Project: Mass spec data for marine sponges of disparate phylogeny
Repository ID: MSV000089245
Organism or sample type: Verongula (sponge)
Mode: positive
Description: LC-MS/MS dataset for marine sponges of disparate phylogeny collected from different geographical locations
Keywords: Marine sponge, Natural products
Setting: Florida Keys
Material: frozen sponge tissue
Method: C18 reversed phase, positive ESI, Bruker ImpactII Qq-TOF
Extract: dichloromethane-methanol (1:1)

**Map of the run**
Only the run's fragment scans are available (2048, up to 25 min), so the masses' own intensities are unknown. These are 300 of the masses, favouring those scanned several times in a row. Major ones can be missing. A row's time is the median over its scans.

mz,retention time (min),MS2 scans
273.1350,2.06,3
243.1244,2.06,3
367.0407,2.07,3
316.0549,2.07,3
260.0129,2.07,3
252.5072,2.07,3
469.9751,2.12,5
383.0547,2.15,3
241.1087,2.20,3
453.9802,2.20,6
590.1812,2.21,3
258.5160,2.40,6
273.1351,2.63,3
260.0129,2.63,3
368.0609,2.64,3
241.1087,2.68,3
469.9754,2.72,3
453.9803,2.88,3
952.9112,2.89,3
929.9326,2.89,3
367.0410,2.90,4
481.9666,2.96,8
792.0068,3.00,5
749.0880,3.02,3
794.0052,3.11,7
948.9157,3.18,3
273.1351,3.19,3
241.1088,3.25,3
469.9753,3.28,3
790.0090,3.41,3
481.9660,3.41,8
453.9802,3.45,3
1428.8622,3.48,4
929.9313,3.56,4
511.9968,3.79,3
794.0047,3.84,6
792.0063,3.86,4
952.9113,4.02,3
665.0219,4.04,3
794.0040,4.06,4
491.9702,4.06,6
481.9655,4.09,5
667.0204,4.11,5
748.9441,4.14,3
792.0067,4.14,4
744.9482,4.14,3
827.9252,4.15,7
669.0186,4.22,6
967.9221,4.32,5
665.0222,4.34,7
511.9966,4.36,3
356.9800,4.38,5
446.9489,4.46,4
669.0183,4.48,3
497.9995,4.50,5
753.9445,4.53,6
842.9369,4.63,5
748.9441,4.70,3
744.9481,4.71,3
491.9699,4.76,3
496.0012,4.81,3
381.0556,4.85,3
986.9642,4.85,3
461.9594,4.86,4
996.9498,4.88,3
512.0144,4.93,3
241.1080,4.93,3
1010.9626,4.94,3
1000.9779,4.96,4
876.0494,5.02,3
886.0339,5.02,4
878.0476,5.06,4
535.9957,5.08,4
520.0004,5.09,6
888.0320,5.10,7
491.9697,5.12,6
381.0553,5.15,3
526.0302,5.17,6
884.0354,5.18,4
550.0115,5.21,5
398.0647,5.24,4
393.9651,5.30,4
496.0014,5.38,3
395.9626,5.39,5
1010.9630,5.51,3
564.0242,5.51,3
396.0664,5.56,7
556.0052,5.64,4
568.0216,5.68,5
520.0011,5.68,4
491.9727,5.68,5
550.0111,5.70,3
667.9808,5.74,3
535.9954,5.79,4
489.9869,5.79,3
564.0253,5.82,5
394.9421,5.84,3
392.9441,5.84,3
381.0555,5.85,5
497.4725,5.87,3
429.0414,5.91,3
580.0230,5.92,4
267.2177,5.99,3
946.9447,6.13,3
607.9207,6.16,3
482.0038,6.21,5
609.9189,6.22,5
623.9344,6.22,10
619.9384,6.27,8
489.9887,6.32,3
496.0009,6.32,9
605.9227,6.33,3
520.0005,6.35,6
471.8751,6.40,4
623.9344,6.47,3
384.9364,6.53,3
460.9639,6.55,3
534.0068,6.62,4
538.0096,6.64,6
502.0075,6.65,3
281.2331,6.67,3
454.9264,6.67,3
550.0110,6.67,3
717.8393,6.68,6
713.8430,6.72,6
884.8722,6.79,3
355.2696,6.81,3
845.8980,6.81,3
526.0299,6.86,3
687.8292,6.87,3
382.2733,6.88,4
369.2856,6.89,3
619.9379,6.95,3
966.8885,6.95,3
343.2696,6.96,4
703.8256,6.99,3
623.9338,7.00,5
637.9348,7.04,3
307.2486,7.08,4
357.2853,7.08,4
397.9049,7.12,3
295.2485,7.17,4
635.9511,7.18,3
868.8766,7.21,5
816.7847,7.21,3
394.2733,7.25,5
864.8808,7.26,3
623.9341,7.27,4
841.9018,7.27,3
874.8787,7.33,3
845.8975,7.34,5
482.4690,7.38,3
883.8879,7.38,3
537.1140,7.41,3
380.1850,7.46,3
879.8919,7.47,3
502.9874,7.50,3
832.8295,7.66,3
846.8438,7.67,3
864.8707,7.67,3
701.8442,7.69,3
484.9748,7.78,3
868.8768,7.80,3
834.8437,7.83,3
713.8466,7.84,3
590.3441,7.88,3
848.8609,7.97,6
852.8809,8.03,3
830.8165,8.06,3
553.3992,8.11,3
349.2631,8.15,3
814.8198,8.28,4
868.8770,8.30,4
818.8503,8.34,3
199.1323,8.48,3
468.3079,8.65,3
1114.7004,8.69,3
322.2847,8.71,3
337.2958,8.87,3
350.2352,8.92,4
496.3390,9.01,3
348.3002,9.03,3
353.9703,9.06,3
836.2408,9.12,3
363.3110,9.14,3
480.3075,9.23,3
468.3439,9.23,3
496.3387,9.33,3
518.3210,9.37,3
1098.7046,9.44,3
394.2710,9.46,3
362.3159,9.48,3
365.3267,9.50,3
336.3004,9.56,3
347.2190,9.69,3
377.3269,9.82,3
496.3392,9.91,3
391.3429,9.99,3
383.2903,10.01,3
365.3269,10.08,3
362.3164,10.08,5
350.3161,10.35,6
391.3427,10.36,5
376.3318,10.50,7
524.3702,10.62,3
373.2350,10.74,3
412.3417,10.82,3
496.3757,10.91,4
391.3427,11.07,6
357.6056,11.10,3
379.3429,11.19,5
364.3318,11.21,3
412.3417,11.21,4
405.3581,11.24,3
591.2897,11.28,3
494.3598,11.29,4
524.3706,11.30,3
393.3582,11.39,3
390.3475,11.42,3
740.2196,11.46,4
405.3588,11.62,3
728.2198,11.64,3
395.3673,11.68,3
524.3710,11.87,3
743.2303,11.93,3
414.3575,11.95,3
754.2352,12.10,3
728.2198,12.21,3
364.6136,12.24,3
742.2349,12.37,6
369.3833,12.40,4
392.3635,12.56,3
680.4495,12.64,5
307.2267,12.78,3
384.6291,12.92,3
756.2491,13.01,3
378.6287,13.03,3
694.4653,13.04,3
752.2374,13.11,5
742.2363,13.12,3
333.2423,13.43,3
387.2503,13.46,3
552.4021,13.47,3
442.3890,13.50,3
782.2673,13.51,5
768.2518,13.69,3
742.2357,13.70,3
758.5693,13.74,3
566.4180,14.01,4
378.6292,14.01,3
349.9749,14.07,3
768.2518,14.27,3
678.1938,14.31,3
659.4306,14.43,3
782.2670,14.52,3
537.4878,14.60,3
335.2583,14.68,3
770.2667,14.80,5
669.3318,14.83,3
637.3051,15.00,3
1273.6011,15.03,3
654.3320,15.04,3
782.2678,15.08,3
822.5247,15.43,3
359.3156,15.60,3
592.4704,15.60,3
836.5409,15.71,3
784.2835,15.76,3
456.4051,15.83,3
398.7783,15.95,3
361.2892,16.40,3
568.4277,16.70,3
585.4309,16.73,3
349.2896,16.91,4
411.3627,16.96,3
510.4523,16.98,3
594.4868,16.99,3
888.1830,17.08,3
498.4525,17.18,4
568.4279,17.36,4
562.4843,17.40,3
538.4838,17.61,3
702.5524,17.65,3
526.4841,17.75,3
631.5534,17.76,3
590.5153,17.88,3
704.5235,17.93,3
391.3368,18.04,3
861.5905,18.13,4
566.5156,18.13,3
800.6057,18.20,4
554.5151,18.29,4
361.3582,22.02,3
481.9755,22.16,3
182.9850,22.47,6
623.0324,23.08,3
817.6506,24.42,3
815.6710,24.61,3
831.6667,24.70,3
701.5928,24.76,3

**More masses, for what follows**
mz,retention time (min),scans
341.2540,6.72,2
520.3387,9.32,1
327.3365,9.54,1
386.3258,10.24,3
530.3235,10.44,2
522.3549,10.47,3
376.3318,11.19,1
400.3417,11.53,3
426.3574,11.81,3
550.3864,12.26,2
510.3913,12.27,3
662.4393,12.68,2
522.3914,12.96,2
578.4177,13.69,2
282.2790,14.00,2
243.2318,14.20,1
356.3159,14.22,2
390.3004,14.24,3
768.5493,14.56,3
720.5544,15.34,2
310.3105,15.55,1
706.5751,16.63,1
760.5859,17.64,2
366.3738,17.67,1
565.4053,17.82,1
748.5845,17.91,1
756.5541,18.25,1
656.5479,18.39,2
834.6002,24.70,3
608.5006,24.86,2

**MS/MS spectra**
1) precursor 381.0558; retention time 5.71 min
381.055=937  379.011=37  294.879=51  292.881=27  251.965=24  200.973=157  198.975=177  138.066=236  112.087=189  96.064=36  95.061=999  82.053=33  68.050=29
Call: Likely COc1ccc(CC(=NO)C(=O)NCCc2c[nH]cn2)cc1Br (C15H17BrN4O3, [M+H]+). (p = 0.76).
Chance of each structure for C15H17BrN4O3 [M+H]+: COc1ccc(CC(=NO)C(=O)NCCc2c[nH]cn2)cc1Br: 0.76; something else: 0.24
Peaks: 95.061 C5H7N2+ (*CCc1c[nH]cn1); 112.087 C5H10N3+ (*NCCc1c[nH]cn1); 138.066 C6H8N3O+ (*C(=O)NCCc1c[nH]cn1); 198.975 C8H8BrO+ (*Cc1ccc(OC)c(Br)c1); 381.055 precursor

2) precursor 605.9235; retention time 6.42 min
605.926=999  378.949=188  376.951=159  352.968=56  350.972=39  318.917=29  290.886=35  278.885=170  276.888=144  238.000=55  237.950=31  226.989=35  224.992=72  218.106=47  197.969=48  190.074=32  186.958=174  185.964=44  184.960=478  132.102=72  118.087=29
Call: Tentatively NCCCOc1c(Br)cc(CCNC(=O)C(Cc2ccc(O)c(Br)c2)=NO)cc1Br (C20H22Br3N3O4, [M+H]+). (p = 0.68). Class: Phenol ethers.
Chance of each structure for C20H22Br3N3O4 [M+H]+: NCCCOc1c(Br)cc(CCNC(=O)C(Cc2ccc(O)c(Br)c2)=NO)cc1Br: 0.68; NCCc1cc(Br)c(OCCCNC(=O)C(Cc2ccc(O)c(Br)c2)=NO)c(Br)c1 (in silico): 0.03; something else: 0.29
Peaks: 118.087 C5H12NO2+; 132.102 C6H14NO2+; 184.960 C7H6BrO+; 224.992 C10H10BrO+; 237.950 C9H5BrNO2+; 238.000 C11H11BrO+•; 350.972 C11H17Br2N2O+; 376.951 C12H15Br2N2O2+; 605.926 precursor

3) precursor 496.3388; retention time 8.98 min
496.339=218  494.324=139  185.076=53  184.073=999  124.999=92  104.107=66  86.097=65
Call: Fragments are those of a lysophosphatidylcholine. Mass fits LPC 16:0, C24H50NO7P, as [M+H]+.
Peaks: 86.097 C5H12N+; 104.107 C5H14NO+; 124.999 C2H6O4P+; 184.073 C5H15NO4P+; 496.339 precursor

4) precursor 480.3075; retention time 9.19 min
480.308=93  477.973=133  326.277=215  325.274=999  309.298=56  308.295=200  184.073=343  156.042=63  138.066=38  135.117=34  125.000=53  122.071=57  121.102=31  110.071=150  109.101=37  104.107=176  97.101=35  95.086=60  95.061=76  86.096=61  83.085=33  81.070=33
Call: [M+H]+ of LPC 15:1, C23H46NO7P (rule-based lipid annotation).
Peaks: 86.096 C5H12N+; 95.086 C7H11+; 104.107 C5H14NO+; 125.000 C2H6O4P+; 156.042 C3H11NO4P+; 184.073 C5H15NO4P+; 308.295 C20H38NO+ loss of C3H9O6P; 325.274 C20H37O3+ loss of C3H10NO4P; 480.308 precursor

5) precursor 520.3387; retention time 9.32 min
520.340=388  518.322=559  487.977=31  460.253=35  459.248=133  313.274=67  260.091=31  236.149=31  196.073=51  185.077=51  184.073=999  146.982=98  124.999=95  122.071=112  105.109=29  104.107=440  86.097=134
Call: A weak lead: LPC 18:2, C26H50NO7P, [M+H]+. (p = 0.52).
Peaks: 86.097 C5H12N+; 104.107 C5H14NO+; 124.999 C2H6O4P+; 184.073 C5H15NO4P+; 196.073 C6H15NO4P+; 313.274 C19H37O3+; 520.340 precursor

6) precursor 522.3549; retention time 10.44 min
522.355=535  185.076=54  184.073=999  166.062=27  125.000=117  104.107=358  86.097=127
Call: Level 3: LPC 18:1 | C26H52NO7P | [M+H]+.
Peaks: 86.097 C5H12N+; 104.107 C5H14NO+; 125.000 C2H6O4P+; 184.073 C5H15NO4P+; 522.355 precursor

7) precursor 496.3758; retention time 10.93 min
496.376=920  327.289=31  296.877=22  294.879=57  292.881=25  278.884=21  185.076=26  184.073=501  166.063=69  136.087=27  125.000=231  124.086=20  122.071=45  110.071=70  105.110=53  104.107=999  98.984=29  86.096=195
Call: Likely the lipid LPC O-17:0 (C25H54NO6P, [M+H]+). (p = 0.78).
Peaks: 86.096 C5H12N+; 104.107 C5H14NO+; 125.000 C2H6O4P+; 166.063 C5H13NO3P+; 184.073 C5H15NO4P+; 496.376 precursor

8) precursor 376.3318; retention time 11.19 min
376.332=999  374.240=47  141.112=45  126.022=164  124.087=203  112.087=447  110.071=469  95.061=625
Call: A weak lead: FA 18:1 amide of histamine, C23H41N3O, [M+H]+. (p = 0.62).
Peaks: 95.061 C5H7N2+; 110.071 C5H8N3+; 112.087 C5H10N3+; 124.087 C6H10N3+; 376.332 precursor

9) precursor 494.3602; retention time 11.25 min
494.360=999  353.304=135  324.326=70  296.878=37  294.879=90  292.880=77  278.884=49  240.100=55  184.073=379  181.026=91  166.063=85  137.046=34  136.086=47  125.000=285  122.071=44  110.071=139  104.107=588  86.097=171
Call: Lipid LPC O-17:1 (C25H52NO6P, [M+H]+); chains and positions are not fixed. (p = 0.91).
Peaks: 86.097 C5H12N+; 104.107 C5H14NO+; 125.000 C2H6O4P+; 166.063 C5H13NO3P+; 181.026 C5H10O5P+; 184.073 C5H15NO4P+; 240.100 C8H19NO5P+; 324.326 C21H42NO+ loss of C4H11O5P; 353.304 C22H41O3+; 494.360 precursor

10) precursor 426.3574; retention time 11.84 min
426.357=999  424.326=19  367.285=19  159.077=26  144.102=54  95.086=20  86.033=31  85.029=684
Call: Level 3: CAR 18:1 | C25H47NO4 | [M+H]+.
Peaks: 85.029 C4H5O2+; 144.102 C7H14NO2+; 426.357 precursor

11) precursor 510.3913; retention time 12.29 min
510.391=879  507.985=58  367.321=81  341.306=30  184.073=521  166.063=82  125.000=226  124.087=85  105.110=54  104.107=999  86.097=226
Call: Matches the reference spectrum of LPC O-18:0: C26H56NO6P, ion [M+H]+. Belongs to ether lysophosphatidylcholine.
Peaks: 86.097 C5H12N+; 104.107 C5H14NO+; 125.000 C2H6O4P+; 166.063 C5H13NO3P+; 184.073 C5H15NO4P+; 510.391 precursor

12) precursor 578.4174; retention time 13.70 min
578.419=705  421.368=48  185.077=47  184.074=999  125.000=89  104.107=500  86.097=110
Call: Fragments are those of a lysophosphatidylcholine. Mass fits LPC 22:1, C30H60NO7P, as [M+H]+.
Peaks: 86.097 C5H12N+; 104.107 C5H14NO+; 125.000 C2H6O4P+; 184.074 C5H15NO4P+; 421.368 C27H49O3+; 578.419 precursor

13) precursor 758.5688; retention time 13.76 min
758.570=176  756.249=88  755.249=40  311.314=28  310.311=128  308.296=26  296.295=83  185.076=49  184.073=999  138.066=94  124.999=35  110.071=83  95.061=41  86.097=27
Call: Level 3: PC 34:2 | C42H80NO8P | [M+H]+.
Peaks: 184.073 C5H15NO4P+; 296.295 C19H38NO+; 310.311 C20H40NO+; 758.570 precursor

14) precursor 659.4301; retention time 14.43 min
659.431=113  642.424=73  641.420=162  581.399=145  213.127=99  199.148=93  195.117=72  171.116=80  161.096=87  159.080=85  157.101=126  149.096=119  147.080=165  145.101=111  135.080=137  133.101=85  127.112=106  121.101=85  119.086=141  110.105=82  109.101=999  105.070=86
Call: Level 2: Fucoxanthin | C42H58O6 | [M+H]+ | C(C)(C=C=C1C(C)(C)CC(OC(C)=O)CC1(C)O)=CC=CC(C)=CC=CC=C(C)C=CC=C(C)C(=O)CC12OC1(C)CC(O)CC2(C)C. Class: Prenol lipids.
Peaks: 105.070 C8H9+; 109.101 C8H13+; 119.086 C9H11+; 121.101 C9H13+; 127.112 C8H15O+; 133.101 C10H13+; 135.080 C9H11O+; 145.101 C11H13+; 147.080 C10H11O+; 149.096 C10H13O+; 157.101 C12H13+; 159.080 C11H11O+; 161.096 C11H13O+; 171.116 C13H15+; 195.117 C15H15+; 199.148 C15H19+; 213.127 C15H17O+; 659.431 precursor

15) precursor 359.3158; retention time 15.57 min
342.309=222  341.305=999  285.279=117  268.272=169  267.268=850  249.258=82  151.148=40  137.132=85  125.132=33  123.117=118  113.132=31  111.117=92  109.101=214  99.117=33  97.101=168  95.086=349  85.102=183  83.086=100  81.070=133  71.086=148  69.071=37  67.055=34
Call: Level 3: C21H42O4 | [M+H]+ | MG 18:0 or isomer. Class: monoacylglycerol.
Peaks: 67.055 C5H7+; 69.071 C5H9+; 71.086 C5H11+; 81.070 C6H9+; 83.086 C6H11+; 85.102 C6H13+; 95.086 C7H11+; 97.101 C7H13+; 99.117 C7H15+; 109.101 C8H13+; 111.117 C8H15+; 123.117 C9H15+; 125.132 C9H17+; 137.132 C10H17+; 151.148 C11H19+; 249.258 C18H33+; 267.268 C18H35O+ loss of C3H8O3; 285.279 C18H37O2+ loss of C3H6O2; 341.305 C21H41O3+ loss of H2O

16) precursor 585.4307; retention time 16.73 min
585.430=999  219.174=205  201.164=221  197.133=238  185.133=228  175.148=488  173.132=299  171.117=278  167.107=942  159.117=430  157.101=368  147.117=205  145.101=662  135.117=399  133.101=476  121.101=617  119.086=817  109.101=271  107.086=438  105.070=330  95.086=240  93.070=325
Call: Tentatively Antheraxanthin, CC(C=CC=C(C)C=CC1=C(C)CC(O)CC1(C)C)=CC=CC=C(C)C=CC=C(C)C=CC12OC1(C)CC(O)CC2(C)C (C40H56O3, [M+H]+). (p = 0.52). Class: Prenol lipids.
Chance of each structure for C40H56O3 [M+H]+: Antheraxanthin, CC(C=CC=C(C)C=CC1=C(C)CC(O)CC1(C)C)=CC=CC=C(C)C=CC=C(C)C=CC12OC1(C)CC(O)CC2(C)C: 0.52; Flavoxanthin, CC(C=CC=C(C)C=CC1C(C)=CC(O)CC1(C)C)=CC=CC=C(C)C=CC=C(C)C1C=C2C(C)(C)CC(O)CC2(C)O1: 0.14; CC(C=CC=C(C)C=CC1C(C)=CC(O)CC1(C)C)=CC=CC=C(C)C=CC=C(C)C=CC1(O)C(C)=CC(O)CC1(C)C: 0.07; something else: 0.27
Peaks: 93.070 C7H9+; 95.086 C7H11+; 105.070 C8H9+; 107.086 C8H11+; 109.101 C8H13+; 119.086 C9H11+; 121.101 C9H13+; 133.101 C10H13+; 135.117 C10H15+; 145.101 C11H13+; 147.117 C11H15+; 157.101 C12H13+; 159.117 C12H15+; 167.107 C10H15O2+; 171.117 C13H15+; 173.132 C13H17+; 175.148 C13H19+; 185.133 C14H17+; 197.133 C15H17+; 201.164 C15H21+; 219.174 C15H23O+; 585.430 precursor

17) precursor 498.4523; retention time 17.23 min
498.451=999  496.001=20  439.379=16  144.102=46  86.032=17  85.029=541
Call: CAR 23:0, C30H59NO4, [M+H]+; acylcarnitine by its class-specific fragments.
Peaks: 85.029 C4H5O2+; 144.102 C7H14NO2+; 498.451 precursor

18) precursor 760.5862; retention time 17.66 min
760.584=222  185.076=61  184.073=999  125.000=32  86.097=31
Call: Level 3: PC 34:1 | C42H82NO8P | [M+H]+.
Peaks: 184.073 C5H15NO4P+; 760.584 precursor

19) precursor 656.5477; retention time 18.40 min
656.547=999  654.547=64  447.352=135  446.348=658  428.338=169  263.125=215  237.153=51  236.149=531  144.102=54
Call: Fragments are those of a DGTS or DGTA betaine lipid. Mass fits DGTS 28:0, C38H73NO7, as [M+H]+.
Peaks: 144.102 C7H14NO2+; 236.149 C10H22NO5+; 428.338 C24H46NO5+; 446.348 C24H48NO6+; 656.547 precursor

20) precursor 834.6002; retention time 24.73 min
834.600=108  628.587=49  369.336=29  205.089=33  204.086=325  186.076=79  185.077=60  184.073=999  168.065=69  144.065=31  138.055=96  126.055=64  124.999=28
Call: [M+H]+ of PC 40:6, C48H84NO8P (rule-based lipid annotation).
Peaks: 126.055 C6H8NO2+; 138.055 C7H8NO2+; 168.065 C8H10NO3+; 184.073 C5H15NO4P+; 204.086 C8H14NO5+; 628.587 C38H78NO5+; 834.600 precursor

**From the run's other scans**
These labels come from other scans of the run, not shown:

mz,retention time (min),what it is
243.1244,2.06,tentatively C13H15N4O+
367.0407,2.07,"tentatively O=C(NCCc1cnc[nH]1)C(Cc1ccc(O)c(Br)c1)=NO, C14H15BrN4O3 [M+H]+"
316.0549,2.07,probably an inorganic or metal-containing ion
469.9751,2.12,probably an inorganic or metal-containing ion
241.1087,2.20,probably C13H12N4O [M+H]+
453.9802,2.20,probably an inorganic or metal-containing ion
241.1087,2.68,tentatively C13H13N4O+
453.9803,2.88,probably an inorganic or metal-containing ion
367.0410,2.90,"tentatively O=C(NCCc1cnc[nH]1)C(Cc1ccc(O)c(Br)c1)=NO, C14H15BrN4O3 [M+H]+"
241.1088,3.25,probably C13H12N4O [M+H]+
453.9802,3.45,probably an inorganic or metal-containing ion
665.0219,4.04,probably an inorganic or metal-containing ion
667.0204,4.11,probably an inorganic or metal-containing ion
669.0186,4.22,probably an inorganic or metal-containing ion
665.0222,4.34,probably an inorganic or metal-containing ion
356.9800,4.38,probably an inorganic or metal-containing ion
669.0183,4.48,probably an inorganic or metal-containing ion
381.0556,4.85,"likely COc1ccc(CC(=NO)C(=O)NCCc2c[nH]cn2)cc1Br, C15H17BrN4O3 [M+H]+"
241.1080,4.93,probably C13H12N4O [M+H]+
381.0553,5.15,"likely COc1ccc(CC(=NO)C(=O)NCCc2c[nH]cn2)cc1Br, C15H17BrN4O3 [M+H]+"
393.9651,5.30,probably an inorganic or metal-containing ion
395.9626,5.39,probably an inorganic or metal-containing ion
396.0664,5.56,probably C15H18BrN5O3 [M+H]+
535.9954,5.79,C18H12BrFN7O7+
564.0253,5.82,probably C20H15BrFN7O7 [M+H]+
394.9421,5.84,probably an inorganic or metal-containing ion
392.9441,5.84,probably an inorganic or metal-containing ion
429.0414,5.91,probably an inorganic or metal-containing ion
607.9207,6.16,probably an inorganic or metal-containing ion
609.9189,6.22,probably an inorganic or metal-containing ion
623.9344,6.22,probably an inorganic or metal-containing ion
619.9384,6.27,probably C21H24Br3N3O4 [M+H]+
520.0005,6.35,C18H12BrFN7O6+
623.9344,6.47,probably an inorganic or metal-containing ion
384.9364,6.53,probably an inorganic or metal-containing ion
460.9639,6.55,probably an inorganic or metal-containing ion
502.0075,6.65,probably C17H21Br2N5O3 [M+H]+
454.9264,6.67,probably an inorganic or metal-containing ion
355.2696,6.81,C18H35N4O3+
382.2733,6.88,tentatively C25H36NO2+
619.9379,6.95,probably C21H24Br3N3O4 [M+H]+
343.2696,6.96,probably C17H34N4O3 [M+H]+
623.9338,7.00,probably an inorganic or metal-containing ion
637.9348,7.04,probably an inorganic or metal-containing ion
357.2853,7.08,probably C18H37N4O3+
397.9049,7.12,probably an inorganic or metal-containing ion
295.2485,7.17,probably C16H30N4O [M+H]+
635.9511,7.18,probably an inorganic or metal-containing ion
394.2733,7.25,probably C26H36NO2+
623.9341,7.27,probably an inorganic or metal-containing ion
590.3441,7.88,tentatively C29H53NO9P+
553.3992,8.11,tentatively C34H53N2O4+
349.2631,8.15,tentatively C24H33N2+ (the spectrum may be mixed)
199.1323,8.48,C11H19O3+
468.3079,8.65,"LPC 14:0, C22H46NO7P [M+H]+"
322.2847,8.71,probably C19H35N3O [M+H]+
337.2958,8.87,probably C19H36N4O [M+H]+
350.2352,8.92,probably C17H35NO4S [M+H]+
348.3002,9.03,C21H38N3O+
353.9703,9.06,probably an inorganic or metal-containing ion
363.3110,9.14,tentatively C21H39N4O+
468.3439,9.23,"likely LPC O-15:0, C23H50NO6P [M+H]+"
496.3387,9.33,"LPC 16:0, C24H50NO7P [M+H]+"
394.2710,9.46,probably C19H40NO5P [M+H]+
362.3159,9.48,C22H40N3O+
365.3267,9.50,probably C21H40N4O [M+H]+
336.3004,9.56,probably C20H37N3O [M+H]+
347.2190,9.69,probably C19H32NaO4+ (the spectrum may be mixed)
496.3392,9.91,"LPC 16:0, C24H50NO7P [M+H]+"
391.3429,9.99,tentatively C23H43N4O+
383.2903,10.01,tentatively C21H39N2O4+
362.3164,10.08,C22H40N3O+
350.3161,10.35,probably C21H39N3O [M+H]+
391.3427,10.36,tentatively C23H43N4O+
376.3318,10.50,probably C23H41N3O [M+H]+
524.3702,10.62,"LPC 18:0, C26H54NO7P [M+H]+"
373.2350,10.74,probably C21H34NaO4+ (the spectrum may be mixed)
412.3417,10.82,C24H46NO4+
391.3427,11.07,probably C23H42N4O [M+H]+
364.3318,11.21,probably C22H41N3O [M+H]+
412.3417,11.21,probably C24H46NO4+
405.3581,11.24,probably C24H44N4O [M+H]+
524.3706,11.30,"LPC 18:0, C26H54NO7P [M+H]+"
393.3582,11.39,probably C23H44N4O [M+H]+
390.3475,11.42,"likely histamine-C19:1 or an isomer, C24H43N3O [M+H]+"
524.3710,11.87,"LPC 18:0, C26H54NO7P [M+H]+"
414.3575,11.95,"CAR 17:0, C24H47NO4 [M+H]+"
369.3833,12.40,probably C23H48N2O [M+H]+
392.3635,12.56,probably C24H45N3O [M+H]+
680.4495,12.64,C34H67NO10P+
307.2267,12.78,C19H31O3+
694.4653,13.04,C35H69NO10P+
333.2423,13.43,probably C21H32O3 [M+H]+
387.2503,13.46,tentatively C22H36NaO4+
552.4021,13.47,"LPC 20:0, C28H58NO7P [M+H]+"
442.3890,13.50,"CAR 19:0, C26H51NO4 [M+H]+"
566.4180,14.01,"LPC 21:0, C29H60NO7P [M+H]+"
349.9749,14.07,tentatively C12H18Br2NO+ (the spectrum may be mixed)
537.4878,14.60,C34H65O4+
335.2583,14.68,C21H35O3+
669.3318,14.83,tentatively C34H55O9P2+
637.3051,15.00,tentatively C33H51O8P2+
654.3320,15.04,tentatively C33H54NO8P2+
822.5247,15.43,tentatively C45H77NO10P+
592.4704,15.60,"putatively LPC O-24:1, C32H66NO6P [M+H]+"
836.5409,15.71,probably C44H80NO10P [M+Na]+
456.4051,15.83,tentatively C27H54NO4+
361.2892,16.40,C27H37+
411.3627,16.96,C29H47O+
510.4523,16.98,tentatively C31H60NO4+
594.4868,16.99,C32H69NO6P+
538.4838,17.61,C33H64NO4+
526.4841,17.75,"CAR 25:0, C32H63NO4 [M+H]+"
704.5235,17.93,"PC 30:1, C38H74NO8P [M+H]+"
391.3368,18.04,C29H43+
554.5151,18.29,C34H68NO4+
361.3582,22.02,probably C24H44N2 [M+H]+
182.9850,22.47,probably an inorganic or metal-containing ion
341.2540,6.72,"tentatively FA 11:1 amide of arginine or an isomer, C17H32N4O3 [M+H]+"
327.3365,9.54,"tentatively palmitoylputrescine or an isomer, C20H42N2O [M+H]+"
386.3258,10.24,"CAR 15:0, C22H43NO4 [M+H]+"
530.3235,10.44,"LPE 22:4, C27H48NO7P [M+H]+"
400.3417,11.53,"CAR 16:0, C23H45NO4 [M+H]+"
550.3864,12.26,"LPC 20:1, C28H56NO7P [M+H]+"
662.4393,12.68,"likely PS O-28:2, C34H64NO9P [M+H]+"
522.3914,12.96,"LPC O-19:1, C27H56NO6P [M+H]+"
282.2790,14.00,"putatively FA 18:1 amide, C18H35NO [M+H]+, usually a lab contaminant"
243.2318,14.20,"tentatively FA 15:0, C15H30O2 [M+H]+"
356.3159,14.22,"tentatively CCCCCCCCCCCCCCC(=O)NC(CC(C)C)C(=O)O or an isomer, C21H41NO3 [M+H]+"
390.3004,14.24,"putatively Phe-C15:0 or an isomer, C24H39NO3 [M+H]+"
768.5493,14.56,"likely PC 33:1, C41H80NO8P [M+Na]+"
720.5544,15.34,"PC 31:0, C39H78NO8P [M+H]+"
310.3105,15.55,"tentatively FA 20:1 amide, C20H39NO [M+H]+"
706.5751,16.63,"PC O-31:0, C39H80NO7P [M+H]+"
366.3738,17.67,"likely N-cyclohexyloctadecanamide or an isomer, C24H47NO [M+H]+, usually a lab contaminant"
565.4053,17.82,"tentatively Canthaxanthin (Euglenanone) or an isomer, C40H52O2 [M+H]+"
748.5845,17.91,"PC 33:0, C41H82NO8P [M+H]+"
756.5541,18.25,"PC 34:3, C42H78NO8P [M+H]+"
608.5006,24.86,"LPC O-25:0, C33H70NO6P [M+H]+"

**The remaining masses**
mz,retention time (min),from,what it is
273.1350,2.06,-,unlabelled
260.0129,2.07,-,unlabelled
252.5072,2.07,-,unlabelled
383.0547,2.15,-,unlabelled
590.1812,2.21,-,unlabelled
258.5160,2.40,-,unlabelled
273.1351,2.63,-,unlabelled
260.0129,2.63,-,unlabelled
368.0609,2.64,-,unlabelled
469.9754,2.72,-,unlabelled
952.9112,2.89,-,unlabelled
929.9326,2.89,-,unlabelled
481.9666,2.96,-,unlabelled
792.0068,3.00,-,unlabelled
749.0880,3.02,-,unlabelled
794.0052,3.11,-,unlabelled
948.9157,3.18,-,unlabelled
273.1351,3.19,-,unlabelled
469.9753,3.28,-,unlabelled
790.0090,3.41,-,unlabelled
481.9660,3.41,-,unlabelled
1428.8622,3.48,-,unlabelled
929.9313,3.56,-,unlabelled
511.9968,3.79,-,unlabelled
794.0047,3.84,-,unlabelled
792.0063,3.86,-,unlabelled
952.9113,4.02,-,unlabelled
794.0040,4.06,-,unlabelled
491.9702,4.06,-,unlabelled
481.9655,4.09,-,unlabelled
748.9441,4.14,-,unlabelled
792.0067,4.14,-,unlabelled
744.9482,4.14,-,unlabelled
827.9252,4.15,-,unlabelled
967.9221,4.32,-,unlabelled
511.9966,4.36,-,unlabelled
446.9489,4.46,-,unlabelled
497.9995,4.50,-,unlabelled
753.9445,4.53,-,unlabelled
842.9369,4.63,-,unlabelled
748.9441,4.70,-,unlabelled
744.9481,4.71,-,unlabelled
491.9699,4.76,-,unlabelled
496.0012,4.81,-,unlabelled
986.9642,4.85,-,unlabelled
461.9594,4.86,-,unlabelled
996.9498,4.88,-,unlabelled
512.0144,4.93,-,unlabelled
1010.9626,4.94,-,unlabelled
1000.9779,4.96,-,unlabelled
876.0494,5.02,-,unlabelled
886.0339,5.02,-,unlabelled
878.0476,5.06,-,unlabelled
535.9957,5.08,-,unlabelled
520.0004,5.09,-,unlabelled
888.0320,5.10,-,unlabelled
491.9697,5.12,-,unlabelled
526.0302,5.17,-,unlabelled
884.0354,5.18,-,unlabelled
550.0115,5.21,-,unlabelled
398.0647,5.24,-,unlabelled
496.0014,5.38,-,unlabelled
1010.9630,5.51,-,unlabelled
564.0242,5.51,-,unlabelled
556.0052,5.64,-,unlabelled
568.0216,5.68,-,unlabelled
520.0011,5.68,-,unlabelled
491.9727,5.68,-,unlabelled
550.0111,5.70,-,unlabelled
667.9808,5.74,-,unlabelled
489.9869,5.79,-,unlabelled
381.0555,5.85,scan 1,"likely COc1ccc(CC(=NO)C(=O)NCCc2c[nH]cn2)cc1Br, C15H17BrN4O3 [M+H]+"
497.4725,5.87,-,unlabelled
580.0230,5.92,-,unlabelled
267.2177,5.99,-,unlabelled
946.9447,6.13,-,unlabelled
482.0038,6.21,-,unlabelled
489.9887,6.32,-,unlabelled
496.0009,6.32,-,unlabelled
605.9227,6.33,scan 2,"tentatively NCCCOc1c(Br)cc(CCNC(=O)C(Cc2ccc(O)c(Br)c2)=NO)cc1Br, C20H22Br3N3O4 [M+H]+"
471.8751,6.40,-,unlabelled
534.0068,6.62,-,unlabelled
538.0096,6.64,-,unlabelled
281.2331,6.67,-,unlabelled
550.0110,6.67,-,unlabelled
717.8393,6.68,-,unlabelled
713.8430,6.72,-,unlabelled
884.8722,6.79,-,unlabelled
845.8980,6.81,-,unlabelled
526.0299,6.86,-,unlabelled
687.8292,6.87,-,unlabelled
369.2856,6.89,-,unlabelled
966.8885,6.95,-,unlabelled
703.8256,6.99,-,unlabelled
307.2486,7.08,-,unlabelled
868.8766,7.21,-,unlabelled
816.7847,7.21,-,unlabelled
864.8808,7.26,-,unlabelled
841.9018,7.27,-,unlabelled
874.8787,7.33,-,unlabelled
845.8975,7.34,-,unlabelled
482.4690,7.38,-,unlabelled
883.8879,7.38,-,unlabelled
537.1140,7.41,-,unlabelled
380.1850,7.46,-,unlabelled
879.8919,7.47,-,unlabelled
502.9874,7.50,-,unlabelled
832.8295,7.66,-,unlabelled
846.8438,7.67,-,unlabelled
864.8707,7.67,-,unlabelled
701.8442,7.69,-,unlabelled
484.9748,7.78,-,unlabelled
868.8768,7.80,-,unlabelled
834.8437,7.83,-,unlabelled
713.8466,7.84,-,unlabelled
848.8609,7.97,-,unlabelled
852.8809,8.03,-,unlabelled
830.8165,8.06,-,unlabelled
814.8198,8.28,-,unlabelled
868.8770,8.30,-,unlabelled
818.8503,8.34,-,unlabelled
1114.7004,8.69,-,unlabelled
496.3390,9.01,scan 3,"LPC 16:0, C24H50NO7P [M+H]+"
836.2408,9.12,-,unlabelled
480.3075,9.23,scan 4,"LPC 15:1, C23H46NO7P [M+H]+"
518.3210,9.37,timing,probably [M+Na]+ of the molecule that gives 496.3387 (LPC 16:0)
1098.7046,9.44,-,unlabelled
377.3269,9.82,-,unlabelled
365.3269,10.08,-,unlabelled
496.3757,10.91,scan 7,"likely LPC O-17:0, C25H54NO6P [M+H]+"
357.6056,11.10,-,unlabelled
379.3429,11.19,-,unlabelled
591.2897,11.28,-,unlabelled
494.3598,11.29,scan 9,"LPC O-17:1, C25H52NO6P [M+H]+"
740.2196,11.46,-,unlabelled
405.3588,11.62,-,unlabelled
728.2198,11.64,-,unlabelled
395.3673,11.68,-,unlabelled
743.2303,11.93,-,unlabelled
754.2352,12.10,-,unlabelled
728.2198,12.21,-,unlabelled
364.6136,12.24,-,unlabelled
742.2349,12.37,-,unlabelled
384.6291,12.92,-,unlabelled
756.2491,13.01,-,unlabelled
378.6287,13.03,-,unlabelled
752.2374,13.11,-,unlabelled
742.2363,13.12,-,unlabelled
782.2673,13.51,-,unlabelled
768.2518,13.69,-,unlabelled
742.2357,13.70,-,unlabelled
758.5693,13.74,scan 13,"PC 34:2, C42H80NO8P [M+H]+"
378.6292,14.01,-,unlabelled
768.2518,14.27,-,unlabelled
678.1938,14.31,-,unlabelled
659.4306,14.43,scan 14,"putatively Fucoxanthin, C42H58O6 [M+H]+"
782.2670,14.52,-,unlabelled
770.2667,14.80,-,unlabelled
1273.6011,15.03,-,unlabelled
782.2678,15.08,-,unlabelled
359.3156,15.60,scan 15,"tentatively MG 18:0 or an isomer, C21H42O4 [M+H]+"
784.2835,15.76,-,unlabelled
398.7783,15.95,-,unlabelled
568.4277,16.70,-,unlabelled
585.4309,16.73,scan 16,"tentatively Antheraxanthin, C40H56O3 [M+H]+"
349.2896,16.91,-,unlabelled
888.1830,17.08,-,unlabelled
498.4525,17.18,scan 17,"CAR 23:0, C30H59NO4 [M+H]+"
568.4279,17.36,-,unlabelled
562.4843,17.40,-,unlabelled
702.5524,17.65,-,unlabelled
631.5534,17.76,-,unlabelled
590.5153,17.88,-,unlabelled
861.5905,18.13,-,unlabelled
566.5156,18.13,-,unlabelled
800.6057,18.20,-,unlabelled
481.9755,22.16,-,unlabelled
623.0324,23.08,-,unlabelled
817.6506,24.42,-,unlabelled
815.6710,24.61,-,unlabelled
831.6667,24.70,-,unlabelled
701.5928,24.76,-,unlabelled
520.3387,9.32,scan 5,"tentatively LPC 18:2, C26H50NO7P [M+H]+"
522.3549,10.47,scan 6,"LPC 18:1, C26H52NO7P [M+H]+"
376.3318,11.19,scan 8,"tentatively FA 18:1 amide of histamine, C23H41N3O [M+H]+"
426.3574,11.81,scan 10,"CAR 18:1, C25H47NO4 [M+H]+"
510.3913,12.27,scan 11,"putatively LPC O-18:0, C26H56NO6P [M+H]+"
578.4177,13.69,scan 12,"LPC 22:1, C30H60NO7P [M+H]+"
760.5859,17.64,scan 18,"PC 34:1, C42H82NO8P [M+H]+"
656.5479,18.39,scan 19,"DGTS 28:0, C38H73NO7 [M+H]+"
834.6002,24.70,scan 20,"PC 40:6, C48H84NO8P [M+H]+"

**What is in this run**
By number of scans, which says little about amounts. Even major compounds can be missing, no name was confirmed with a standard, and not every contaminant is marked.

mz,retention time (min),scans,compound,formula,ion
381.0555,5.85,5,likely COc1ccc(CC(=NO)C(=O)NCCc2c[nH]cn2)cc1Br,C15H17BrN4O3,[M+H]+
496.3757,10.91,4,likely LPC O-17:0,C25H54NO6P,[M+H]+
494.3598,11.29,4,LPC O-17:1,C25H52NO6P,[M+H]+
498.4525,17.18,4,CAR 23:0,C30H59NO4,[M+H]+
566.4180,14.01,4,LPC 21:0,C29H60NO7P,[M+H]+
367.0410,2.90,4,tentatively O=C(NCCc1cnc[nH]1)C(Cc1ccc(O)c(Br)c1)=NO,C14H15BrN4O3,[M+H]+
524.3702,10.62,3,LPC 18:0,C26H54NO7P,[M+H]+
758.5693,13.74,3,PC 34:2,C42H80NO8P,[M+H]+
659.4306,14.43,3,putatively Fucoxanthin,C42H58O6,[M+H]+
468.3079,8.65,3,LPC 14:0,C22H46NO7P,[M+H]+
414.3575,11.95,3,CAR 17:0,C24H47NO4,[M+H]+
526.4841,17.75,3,CAR 25:0,C32H63NO4,[M+H]+
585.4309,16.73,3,tentatively Antheraxanthin,C40H56O3,[M+H]+
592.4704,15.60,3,putatively LPC O-24:1,C32H66NO6P,[M+H]+
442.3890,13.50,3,CAR 19:0,C26H51NO4,[M+H]+
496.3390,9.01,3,LPC 16:0,C24H50NO7P,[M+H]+
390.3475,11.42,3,likely histamine-C19:1 or an isomer,C24H43N3O,[M+H]+
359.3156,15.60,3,tentatively MG 18:0 or an isomer,C21H42O4,[M+H]+
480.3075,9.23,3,LPC 15:1,C23H46NO7P,[M+H]+
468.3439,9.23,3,likely LPC O-15:0,C23H50NO6P,[M+H]+
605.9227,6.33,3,tentatively NCCCOc1c(Br)cc(CCNC(=O)C(Cc2ccc(O)c(Br)c2)=NO)cc1Br,C20H22Br3N3O4,[M+H]+
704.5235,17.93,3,PC 30:1,C38H74NO8P,[M+H]+
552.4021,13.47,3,LPC 20:0,C28H58NO7P,[M+H]+
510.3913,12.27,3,putatively LPC O-18:0,C26H56NO6P,[M+H]+
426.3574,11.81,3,CAR 18:1,C25H47NO4,[M+H]+
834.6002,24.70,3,PC 40:6,C48H84NO8P,[M+H]+
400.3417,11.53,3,CAR 16:0,C23H45NO4,[M+H]+
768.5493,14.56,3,likely PC 33:1,C41H80NO8P,[M+Na]+
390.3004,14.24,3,putatively Phe-C15:0 or an isomer,C24H39NO3,[M+H]+
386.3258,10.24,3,CAR 15:0,C22H43NO4,[M+H]+
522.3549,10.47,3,LPC 18:1,C26H52NO7P,[M+H]+
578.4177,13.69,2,LPC 22:1,C30H60NO7P,[M+H]+
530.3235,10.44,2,LPE 22:4,C27H48NO7P,[M+H]+
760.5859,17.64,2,PC 34:1,C42H82NO8P,[M+H]+
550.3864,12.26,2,LPC 20:1,C28H56NO7P,[M+H]+
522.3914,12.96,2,LPC O-19:1,C27H56NO6P,[M+H]+
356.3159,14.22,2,tentatively CCCCCCCCCCCCCCC(=O)NC(CC(C)C)C(=O)O or an isomer,C21H41NO3,[M+H]+
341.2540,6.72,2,tentatively FA 11:1 amide of arginine or an isomer,C17H32N4O3,[M+H]+
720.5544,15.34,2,PC 31:0,C39H78NO8P,[M+H]+
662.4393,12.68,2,likely PS O-28:2,C34H64NO9P,[M+H]+
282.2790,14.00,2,"putatively FA 18:1 amide, usually a lab contaminant",C18H35NO,[M+H]+
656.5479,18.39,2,DGTS 28:0,C38H73NO7,[M+H]+
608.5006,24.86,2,LPC O-25:0,C33H70NO6P,[M+H]+
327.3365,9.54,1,tentatively palmitoylputrescine or an isomer,C20H42N2O,[M+H]+
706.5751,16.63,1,PC O-31:0,C39H80NO7P,[M+H]+
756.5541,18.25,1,PC 34:3,C42H78NO8P,[M+H]+
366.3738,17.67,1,"likely N-cyclohexyloctadecanamide or an isomer, usually a lab contaminant",C24H47NO,[M+H]+
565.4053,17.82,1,tentatively Canthaxanthin (Euglenanone) or an isomer,C40H52O2,[M+H]+
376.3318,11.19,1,tentatively FA 18:1 amide of histamine,C23H41N3O,[M+H]+
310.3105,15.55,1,tentatively FA 20:1 amide,C20H39NO,[M+H]+
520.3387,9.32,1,tentatively LPC 18:2,C26H50NO7P,[M+H]+
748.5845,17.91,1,PC 33:0,C41H82NO8P,[M+H]+
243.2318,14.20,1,tentatively FA 15:0,C15H30O2,[M+H]+